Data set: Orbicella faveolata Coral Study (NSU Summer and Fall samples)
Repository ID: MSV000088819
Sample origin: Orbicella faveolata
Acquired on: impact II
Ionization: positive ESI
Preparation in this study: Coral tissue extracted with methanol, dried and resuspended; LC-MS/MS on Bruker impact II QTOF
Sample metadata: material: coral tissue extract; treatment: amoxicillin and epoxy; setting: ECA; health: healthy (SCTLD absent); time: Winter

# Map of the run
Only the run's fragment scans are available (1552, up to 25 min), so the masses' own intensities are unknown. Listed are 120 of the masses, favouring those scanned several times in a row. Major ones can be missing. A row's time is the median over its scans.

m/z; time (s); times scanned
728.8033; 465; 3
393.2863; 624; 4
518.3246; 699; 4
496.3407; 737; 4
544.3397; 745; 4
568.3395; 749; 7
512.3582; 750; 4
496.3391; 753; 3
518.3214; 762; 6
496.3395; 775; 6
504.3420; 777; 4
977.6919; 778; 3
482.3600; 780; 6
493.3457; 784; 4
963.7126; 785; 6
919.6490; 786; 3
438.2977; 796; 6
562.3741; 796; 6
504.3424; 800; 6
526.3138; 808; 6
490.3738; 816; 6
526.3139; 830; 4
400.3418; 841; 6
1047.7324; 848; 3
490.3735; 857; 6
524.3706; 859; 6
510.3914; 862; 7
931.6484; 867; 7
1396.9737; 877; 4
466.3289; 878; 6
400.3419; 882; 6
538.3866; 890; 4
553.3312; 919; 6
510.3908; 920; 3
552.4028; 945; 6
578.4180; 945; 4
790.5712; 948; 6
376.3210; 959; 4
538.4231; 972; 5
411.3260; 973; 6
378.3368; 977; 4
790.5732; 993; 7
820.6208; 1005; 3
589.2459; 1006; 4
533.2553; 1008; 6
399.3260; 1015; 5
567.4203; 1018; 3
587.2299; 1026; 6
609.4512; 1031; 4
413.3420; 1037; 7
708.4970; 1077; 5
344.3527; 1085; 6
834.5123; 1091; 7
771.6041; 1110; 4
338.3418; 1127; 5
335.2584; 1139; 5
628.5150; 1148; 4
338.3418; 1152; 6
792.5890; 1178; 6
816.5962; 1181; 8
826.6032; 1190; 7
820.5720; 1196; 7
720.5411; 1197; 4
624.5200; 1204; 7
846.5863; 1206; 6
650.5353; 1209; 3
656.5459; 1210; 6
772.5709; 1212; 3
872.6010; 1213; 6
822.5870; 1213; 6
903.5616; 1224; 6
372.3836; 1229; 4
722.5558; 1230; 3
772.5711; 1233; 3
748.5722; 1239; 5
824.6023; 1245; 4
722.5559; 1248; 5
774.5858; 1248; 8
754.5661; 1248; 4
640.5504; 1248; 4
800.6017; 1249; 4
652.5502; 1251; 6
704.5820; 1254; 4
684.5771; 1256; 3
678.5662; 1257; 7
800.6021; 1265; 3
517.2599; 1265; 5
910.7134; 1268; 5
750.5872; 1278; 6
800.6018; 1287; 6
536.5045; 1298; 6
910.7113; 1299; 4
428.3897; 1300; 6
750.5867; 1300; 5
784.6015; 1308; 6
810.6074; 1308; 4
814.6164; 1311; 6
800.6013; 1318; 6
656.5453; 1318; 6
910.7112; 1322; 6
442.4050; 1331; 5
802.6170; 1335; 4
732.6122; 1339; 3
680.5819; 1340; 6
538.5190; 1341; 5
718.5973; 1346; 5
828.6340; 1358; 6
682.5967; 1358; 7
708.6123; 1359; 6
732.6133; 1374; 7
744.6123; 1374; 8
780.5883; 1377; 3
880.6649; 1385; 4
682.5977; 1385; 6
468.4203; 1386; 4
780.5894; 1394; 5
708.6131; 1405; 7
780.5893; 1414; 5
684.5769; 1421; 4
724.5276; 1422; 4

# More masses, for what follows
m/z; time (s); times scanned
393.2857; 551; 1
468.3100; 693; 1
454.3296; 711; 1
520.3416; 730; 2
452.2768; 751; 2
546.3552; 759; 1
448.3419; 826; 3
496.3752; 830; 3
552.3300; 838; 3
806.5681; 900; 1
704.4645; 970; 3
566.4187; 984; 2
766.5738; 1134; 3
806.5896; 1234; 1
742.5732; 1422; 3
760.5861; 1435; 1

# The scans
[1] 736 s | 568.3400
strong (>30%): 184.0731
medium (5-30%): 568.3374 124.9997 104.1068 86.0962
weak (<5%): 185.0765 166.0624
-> [M+H]+ of LPC 22:6, C30H50NO7P (rule-based lipid annotation).
Annotated peaks:
- m/z 568.3374 C30H51NO7P+ (precursor)
- m/z 124.9997 C2H6O4P+
- m/z 104.1068 C5H14NO+
- m/z 86.0962 C5H12N+

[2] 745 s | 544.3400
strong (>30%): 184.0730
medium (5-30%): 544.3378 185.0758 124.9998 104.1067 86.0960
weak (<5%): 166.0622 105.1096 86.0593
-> Level 3: LPC 20:4 | C28H50NO7P | [M+H]+.
Annotated peaks:
- m/z 544.3378 C28H51NO7P+ (precursor)
- m/z 124.9998 C2H6O4P+
- m/z 104.1067 C5H14NO+
- m/z 86.0960 C5H12N+

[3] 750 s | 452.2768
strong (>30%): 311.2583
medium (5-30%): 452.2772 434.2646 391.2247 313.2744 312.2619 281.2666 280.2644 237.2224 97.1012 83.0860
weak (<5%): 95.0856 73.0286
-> LPE 16:1, C21H42NO7P, [M+H]+; lysophosphatidylethanolamine by its class-specific fragments.
Annotated peaks:
- m/z 452.2772 C21H43NO7P+ (precursor)
- m/z 434.2646 C21H41NO6P+ loss of H2O
- m/z 391.2247 C19H36O6P+ loss of C2H7NO
- m/z 313.2744 C19H37O3+
- m/z 311.2583 C19H35O3+
- m/z 97.1012 C7H13+
- m/z 95.0856 C7H11+
- m/z 83.0860 C6H11+

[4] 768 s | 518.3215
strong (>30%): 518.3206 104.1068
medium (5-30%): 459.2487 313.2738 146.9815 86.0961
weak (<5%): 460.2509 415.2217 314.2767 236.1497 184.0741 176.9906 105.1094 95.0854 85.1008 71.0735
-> C24H50NO7P, seen as [M+Na]+: LPC 16:0.
Annotated peaks:
- m/z 518.3206 C24H50NNaO7P+ (precursor)
- m/z 459.2487 C21H41NaO7P+ loss of C3H9N
- m/z 415.2217 C19H37NaO6P+
- m/z 313.2738 C19H37O3+
- m/z 146.9815 C2H5NaO4P+
- m/z 104.1068 C5H14NO+
- m/z 95.0854 C7H11+
- m/z 86.0961 C5H12N+
- m/z 85.1008 C6H13+

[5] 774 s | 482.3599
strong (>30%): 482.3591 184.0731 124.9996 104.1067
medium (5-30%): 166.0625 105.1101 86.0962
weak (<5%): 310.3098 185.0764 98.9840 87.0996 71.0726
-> [M+H]+ of LPC O-16:0, C24H52NO6P; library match, given at the level the spectrum supports.
Annotated peaks:
- m/z 482.3591 C24H53NO6P+ (precursor)
- m/z 166.0625 C5H13NO3P+
- m/z 124.9996 C2H6O4P+
- m/z 104.1067 C5H14NO+
- m/z 98.9840 H4O4P+
- m/z 86.0962 C5H12N+

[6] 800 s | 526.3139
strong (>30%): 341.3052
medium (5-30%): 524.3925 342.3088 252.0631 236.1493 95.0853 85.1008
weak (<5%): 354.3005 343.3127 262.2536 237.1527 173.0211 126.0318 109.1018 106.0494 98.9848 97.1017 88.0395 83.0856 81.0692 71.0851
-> Likely the lipid LPS 18:0 (C24H48NO9P, [M+H]+).
Annotated peaks:
- m/z 341.3052 C21H41O3+
- m/z 252.0631 C8H15NO6P+
- m/z 236.1493 C10H22NO5+
- m/z 95.0853 C7H11+
- m/z 85.1008 C6H13+
- m/z 71.0851 C5H11+

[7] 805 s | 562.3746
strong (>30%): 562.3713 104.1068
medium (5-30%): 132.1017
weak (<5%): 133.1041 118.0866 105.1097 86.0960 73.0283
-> Tentatively LDGCC 22:6, CCC=CCC=CCC=CCC=CCC=CCC=CCCC(=O)OCC(O)COC(OCC[N+](C)(C)C)C(=O)[O-] or a related isomer (C32H51NO7, [M+H]+).
Annotated peaks:
- m/z 562.3713 C32H52NO7+ (precursor)
- m/z 132.1017 C6H14NO2+
- m/z 104.1068 C5H14NO+

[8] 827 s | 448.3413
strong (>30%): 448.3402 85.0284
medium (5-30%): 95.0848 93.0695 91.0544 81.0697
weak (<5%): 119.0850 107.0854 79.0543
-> [M+H]+ of C27H45NO4. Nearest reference: CAR 20:4; the fit is partial.
Annotated peaks:
- m/z 448.3402 C27H46NO4+ (precursor)
- m/z 119.0850 C9H11+
- m/z 107.0854 C8H11+
- m/z 95.0848 C7H11+
- m/z 93.0695 C7H9+
- m/z 91.0544 C7H7+
- m/z 85.0284 C4H5O2+
- m/z 81.0697 C6H9+
- m/z 79.0543 C6H7+

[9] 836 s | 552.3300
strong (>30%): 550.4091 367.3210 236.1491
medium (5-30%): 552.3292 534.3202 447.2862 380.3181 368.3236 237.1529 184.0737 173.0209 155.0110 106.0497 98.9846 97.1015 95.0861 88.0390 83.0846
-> A weak lead: LPS 20:1, C26H50NO9P, [M+H]+.
Annotated peaks:
- m/z 552.3292 C26H51NO9P+ (precursor)
- m/z 534.3202 C26H49NO8P+ loss of H2O
- m/z 447.2862 C23H44O6P+
- m/z 367.3210 C23H43O3+
- m/z 236.1491 C10H22NO5+
- m/z 173.0209 C3H10O6P+
- m/z 155.0110 C3H8O5P+
- m/z 106.0497 C3H8NO3+
- m/z 98.9846 H4O4P+
- m/z 97.1015 C7H13+
- m/z 95.0861 C7H11+
- m/z 88.0390 C3H6NO2+
- m/z 83.0846 C6H11+

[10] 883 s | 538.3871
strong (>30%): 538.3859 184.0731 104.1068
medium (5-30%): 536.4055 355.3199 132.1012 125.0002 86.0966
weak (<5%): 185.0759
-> Lipid: LPC 19:0 (C27H56NO7P, [M+H]+).
Annotated peaks:
- m/z 538.3859 C27H57NO7P+ (precursor)
- m/z 355.3199 C22H43O3+
- m/z 132.1012 C6H14NO2+
- m/z 125.0002 C2H6O4P+
- m/z 104.1068 C5H14NO+
- m/z 86.0966 C5H12N+

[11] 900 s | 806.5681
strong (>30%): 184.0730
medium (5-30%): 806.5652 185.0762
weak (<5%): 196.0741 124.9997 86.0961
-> Fragments are those of a phosphatidylcholine. Mass fits PC 38:6, C46H80NO8P, as [M+H]+.

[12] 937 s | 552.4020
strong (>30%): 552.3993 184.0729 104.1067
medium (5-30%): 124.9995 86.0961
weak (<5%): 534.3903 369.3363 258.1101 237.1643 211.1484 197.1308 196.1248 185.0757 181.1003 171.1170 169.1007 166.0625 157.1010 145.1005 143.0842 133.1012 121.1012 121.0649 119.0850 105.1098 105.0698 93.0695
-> Level 3: LPC 20:0 | C28H58NO7P | [M+H]+.
Annotated peaks:
- m/z 552.3993 C28H59NO7P+ (precursor)
- m/z 124.9995 C2H6O4P+
- m/z 104.1067 C5H14NO+
- m/z 86.0961 C5H12N+

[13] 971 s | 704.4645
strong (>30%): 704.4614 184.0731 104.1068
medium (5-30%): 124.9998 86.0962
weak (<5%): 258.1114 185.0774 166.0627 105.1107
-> ether phosphatidylcholine; PC O-32:8; C40H66NO7P; [M+H]+.
Annotated peaks:
- m/z 704.4614 C40H67NO7P+ (precursor)
- m/z 124.9998 C2H6O4P+
- m/z 104.1068 C5H14NO+
- m/z 86.0962 C5H12N+

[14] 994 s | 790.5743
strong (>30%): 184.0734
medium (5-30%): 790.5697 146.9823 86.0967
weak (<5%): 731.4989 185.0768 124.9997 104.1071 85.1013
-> Lipid PC O-38:7 (C46H80NO7P, [M+H]+); chains and positions are not fixed.
Annotated peaks:
- m/z 790.5697 C46H81NO7P+ (precursor)
- m/z 86.0967 C5H12N+

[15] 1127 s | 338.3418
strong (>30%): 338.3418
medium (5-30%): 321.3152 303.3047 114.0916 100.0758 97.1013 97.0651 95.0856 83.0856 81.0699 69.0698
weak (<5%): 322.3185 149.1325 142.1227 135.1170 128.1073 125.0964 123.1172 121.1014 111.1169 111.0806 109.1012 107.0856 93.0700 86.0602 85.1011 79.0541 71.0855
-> Lipid FA 22:1 amide (C22H43NO, [M+H]+), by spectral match. The chain is known only by its carbons and double bonds.
Annotated peaks:
- m/z 338.3418 C22H44NO+ (precursor)
- m/z 321.3152 C22H41O+ loss of NH3
- m/z 303.3047 C22H39+ loss of H2O + NH3
- m/z 149.1325 C11H17+
- m/z 142.1227 C8H16NO+
- m/z 135.1170 C10H15+
- m/z 128.1073 C7H14NO+
- m/z 125.0964 C8H13O+
- m/z 123.1172 C9H15+
- m/z 121.1014 C9H13+
- m/z 114.0916 C6H12NO+
- m/z 111.1169 C8H15+
- m/z 111.0806 C7H11O+
- m/z 109.1012 C8H13+
- m/z 107.0856 C8H11+
- m/z 100.0758 C5H10NO+
- m/z 97.1013 C7H13+
- m/z 97.0651 C6H9O+
- m/z 95.0856 C7H11+
- m/z 93.0700 C7H9+
- m/z 86.0602 C4H8NO+
- m/z 85.1011 C6H13+
- m/z 83.0856 C6H11+
- m/z 81.0699 C6H9+

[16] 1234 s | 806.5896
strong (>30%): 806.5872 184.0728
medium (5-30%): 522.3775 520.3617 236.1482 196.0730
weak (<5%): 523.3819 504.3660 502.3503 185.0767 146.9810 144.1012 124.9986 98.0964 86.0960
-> [M+H]+ of DGTS 40:9, C50H79NO7 (rule-based lipid annotation).
Annotated peaks:
- m/z 806.5872 C50H80NO7+ (precursor)
- m/z 522.3775 C30H52NO6+
- m/z 520.3617 C30H50NO6+
- m/z 236.1482 C10H22NO5+
- m/z 196.0730 C10H12O4+•

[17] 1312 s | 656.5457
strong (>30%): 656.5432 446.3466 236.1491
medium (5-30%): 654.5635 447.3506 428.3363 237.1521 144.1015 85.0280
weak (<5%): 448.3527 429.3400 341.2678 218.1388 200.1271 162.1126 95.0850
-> Level 3: DGTS 28:0 | C38H73NO7 | [M+H]+.
Annotated peaks:
- m/z 656.5432 C38H74NO7+ (precursor)
- m/z 446.3466 C24H48NO6+
- m/z 428.3363 C24H46NO5+
- m/z 236.1491 C10H22NO5+
- m/z 162.1126 C7H16NO3+
- m/z 144.1015 C7H14NO2+
- m/z 85.0280 C4H5O2+

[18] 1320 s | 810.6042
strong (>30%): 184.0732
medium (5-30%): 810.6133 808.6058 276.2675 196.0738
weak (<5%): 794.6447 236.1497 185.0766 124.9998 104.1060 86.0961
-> Lipid: PC 38:4 (C46H84NO8P, [M+H]+). Sum composition; the individual chains are not resolved.
Annotated peaks:
- m/z 276.2675 C19H34N+
- m/z 196.0738 C6H15NO4P+

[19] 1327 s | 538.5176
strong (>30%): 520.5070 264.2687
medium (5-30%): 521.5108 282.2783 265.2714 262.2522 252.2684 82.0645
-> ceramide; Cer 18:1;O2/16:0; C34H67NO3; [M+H]+.
Annotated peaks:
- m/z 520.5070 C34H66NO2+ loss of H2O
- m/z 282.2783 C18H36NO+
- m/z 264.2687 C18H34N+
- m/z 262.2522 C18H32N+
- m/z 252.2684 C17H34N+
- m/z 82.0645 C5H8N+

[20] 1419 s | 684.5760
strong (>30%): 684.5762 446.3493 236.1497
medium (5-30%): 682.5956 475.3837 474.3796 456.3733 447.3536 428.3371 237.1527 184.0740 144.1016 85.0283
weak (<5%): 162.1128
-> Level 3: DGTS 30:0 | C40H77NO7 | [M+H]+.
Annotated peaks:
- m/z 684.5762 C40H78NO7+ (precursor)
- m/z 474.3796 C26H52NO6+
- m/z 428.3371 C24H46NO5+
- m/z 236.1497 C10H22NO5+
- m/z 162.1128 C7H16NO3+
- m/z 144.1016 C7H14NO2+
- m/z 85.0283 C4H5O2+

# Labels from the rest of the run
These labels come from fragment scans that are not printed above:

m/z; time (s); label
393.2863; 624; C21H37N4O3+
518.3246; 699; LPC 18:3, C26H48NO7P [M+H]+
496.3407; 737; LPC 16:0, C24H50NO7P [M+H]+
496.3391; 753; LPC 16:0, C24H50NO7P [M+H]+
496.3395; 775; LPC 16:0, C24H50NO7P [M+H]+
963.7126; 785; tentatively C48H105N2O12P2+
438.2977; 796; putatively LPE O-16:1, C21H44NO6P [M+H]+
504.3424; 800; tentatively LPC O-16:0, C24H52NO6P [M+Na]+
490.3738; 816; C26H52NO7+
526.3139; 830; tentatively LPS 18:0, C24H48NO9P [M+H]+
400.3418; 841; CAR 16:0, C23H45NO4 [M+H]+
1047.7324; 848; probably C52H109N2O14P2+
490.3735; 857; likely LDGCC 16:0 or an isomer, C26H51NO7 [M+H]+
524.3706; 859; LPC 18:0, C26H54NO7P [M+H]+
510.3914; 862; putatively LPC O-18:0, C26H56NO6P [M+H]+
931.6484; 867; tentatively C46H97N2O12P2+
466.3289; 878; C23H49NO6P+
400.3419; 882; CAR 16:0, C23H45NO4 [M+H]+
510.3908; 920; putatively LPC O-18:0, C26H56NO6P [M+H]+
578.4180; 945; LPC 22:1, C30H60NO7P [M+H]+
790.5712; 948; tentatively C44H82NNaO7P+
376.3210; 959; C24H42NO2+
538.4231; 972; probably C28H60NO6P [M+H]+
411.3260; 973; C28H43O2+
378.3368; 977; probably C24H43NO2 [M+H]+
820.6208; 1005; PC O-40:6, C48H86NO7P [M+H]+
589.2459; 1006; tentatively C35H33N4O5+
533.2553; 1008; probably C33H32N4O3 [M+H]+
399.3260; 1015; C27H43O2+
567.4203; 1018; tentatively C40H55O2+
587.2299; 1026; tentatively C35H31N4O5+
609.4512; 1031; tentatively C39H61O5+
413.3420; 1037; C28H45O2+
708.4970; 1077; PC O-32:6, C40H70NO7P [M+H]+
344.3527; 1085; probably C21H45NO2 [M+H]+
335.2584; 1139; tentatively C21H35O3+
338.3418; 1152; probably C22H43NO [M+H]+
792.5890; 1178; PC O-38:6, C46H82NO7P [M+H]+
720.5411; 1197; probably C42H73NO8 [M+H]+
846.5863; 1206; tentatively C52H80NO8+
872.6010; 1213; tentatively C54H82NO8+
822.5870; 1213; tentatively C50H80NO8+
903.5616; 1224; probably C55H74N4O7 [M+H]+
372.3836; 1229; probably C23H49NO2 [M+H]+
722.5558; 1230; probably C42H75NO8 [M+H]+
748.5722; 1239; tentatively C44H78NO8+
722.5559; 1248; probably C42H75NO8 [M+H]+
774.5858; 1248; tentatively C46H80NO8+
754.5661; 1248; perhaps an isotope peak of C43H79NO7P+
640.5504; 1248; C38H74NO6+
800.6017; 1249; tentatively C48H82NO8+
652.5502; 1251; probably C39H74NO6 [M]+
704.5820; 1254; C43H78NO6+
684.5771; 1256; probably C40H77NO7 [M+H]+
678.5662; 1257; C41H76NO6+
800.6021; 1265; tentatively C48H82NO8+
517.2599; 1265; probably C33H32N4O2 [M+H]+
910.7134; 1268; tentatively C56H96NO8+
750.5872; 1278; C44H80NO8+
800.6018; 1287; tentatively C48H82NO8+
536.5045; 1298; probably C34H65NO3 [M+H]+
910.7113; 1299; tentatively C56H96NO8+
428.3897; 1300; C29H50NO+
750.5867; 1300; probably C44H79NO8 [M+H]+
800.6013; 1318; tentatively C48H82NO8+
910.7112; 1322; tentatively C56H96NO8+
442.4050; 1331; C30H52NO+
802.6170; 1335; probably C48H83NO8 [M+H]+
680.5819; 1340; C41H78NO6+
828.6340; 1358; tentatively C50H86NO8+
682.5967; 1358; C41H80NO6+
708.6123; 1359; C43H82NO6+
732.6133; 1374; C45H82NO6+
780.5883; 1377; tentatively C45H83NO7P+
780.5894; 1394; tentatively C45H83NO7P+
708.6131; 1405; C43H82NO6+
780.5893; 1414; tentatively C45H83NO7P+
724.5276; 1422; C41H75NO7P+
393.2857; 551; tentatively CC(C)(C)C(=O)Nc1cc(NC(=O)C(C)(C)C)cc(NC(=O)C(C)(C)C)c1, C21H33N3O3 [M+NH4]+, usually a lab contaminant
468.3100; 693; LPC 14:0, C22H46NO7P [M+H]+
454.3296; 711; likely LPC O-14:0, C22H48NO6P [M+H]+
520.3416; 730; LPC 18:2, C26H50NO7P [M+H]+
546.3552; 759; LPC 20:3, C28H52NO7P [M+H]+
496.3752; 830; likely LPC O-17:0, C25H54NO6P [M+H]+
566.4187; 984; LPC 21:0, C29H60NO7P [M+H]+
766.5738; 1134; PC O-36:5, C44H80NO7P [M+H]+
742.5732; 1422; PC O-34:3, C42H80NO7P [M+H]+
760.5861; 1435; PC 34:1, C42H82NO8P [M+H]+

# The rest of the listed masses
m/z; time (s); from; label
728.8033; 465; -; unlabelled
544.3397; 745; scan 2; LPC 20:4, C28H50NO7P [M+H]+
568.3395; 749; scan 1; LPC 22:6, C30H50NO7P [M+H]+
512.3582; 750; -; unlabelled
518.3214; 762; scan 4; putatively LPC 16:0, C24H50NO7P [M+Na]+
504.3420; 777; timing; probably [M+Na]+ of the molecule that gives 482.3600 (putatively LPC O-16:0)
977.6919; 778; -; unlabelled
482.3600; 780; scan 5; putatively LPC O-16:0, C24H52NO6P [M+H]+
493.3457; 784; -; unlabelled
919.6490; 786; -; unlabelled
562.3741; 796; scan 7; tentatively LDGCC 22:6 or an isomer, C32H51NO7 [M+H]+
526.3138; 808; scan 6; likely LPS 18:0, C24H48NO9P [M+H]+
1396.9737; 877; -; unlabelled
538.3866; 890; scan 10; LPC 19:0, C27H56NO7P [M+H]+
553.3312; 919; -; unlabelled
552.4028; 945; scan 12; LPC 20:0, C28H58NO7P [M+H]+
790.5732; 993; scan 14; PC O-38:7, C46H80NO7P [M+H]+
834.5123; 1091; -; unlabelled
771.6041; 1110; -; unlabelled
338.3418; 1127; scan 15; putatively FA 22:1 amide, C22H43NO [M+H]+, usually a lab contaminant
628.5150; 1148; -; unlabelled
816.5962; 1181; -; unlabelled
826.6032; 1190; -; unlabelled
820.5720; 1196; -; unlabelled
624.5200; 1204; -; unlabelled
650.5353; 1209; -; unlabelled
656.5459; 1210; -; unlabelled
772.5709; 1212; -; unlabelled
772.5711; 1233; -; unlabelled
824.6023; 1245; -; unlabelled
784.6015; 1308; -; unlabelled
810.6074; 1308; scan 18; PC 38:4, C46H84NO8P [M+H]+
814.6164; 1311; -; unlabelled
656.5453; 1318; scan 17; DGTS 28:0, C38H73NO7 [M+H]+
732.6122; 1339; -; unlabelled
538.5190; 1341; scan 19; Cer 18:1;O2/16:0, C34H67NO3 [M+H]+
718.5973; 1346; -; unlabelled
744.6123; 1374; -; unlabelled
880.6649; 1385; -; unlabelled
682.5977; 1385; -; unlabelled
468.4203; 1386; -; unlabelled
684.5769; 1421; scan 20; DGTS 30:0, C40H77NO7 [M+H]+
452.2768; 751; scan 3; LPE 16:1, C21H42NO7P [M+H]+
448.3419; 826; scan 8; tentatively CAR 20:4 or an isomer, C27H45NO4 [M+H]+
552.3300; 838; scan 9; tentatively LPS 20:1, C26H50NO9P [M+H]+
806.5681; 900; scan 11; PC 38:6, C46H80NO8P [M+H]+
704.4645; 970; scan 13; PC O-32:8, C40H66NO7P [M+H]+
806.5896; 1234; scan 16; DGTS 40:9, C50H79NO7 [M+H]+

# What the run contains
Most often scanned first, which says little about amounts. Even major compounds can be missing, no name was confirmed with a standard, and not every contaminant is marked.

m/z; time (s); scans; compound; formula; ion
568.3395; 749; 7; LPC 22:6; C30H50NO7P; [M+H]+
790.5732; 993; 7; PC O-38:7; C46H80NO7P; [M+H]+
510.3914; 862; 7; putatively LPC O-18:0; C26H56NO6P; [M+H]+
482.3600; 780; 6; putatively LPC O-16:0; C24H52NO6P; [M+H]+
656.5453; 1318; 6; DGTS 28:0; C38H73NO7; [M+H]+
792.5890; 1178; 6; PC O-38:6; C46H82NO7P; [M+H]+
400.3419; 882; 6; CAR 16:0; C23H45NO4; [M+H]+
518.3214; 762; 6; putatively LPC 16:0; C24H50NO7P; [M+Na]+
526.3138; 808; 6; likely LPS 18:0; C24H48NO9P; [M+H]+
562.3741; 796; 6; tentatively LDGCC 22:6 or an isomer; C32H51NO7; [M+H]+
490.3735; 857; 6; likely LDGCC 16:0 or an isomer; C26H51NO7; [M+H]+
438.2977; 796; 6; putatively LPE O-16:1; C21H44NO6P; [M+H]+
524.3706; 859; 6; LPC 18:0; C26H54NO7P; [M+H]+
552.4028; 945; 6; LPC 20:0; C28H58NO7P; [M+H]+
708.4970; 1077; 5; PC O-32:6; C40H70NO7P; [M+H]+
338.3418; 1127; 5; putatively FA 22:1 amide, usually a lab contaminant; C22H43NO; [M+H]+
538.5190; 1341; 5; Cer 18:1;O2/16:0; C34H67NO3; [M+H]+
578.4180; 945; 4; LPC 22:1; C30H60NO7P; [M+H]+
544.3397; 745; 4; LPC 20:4; C28H50NO7P; [M+H]+
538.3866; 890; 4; LPC 19:0; C27H56NO7P; [M+H]+
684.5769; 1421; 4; DGTS 30:0; C40H77NO7; [M+H]+
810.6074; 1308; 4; PC 38:4; C46H84NO8P; [M+H]+
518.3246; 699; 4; LPC 18:3; C26H48NO7P; [M+H]+
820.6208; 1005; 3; PC O-40:6; C48H86NO7P; [M+H]+
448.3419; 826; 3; tentatively CAR 20:4 or an isomer; C27H45NO4; [M+H]+
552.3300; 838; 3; tentatively LPS 20:1; C26H50NO9P; [M+H]+
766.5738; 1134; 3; PC O-36:5; C44H80NO7P; [M+H]+
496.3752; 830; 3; likely LPC O-17:0; C25H54NO6P; [M+H]+
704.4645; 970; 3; PC O-32:8; C40H66NO7P; [M+H]+
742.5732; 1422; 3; PC O-34:3; C42H80NO7P; [M+H]+
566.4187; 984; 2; LPC 21:0; C29H60NO7P; [M+H]+
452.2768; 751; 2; LPE 16:1; C21H42NO7P; [M+H]+
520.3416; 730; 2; LPC 18:2; C26H50NO7P; [M+H]+
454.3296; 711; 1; likely LPC O-14:0; C22H48NO6P; [M+H]+
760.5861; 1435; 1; PC 34:1; C42H82NO8P; [M+H]+
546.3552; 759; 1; LPC 20:3; C28H52NO7P; [M+H]+
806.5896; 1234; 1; DGTS 40:9; C50H79NO7; [M+H]+
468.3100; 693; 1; LPC 14:0; C22H46NO7P; [M+H]+
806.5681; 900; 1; PC 38:6; C46H80NO8P; [M+H]+
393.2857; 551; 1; tentatively CC(C)(C)C(=O)Nc1cc(NC(=O)C(C)(C)C)cc(NC(=O)C(C)(C)C)c1, usually a lab contaminant; C21H33N3O3; [M+NH4]+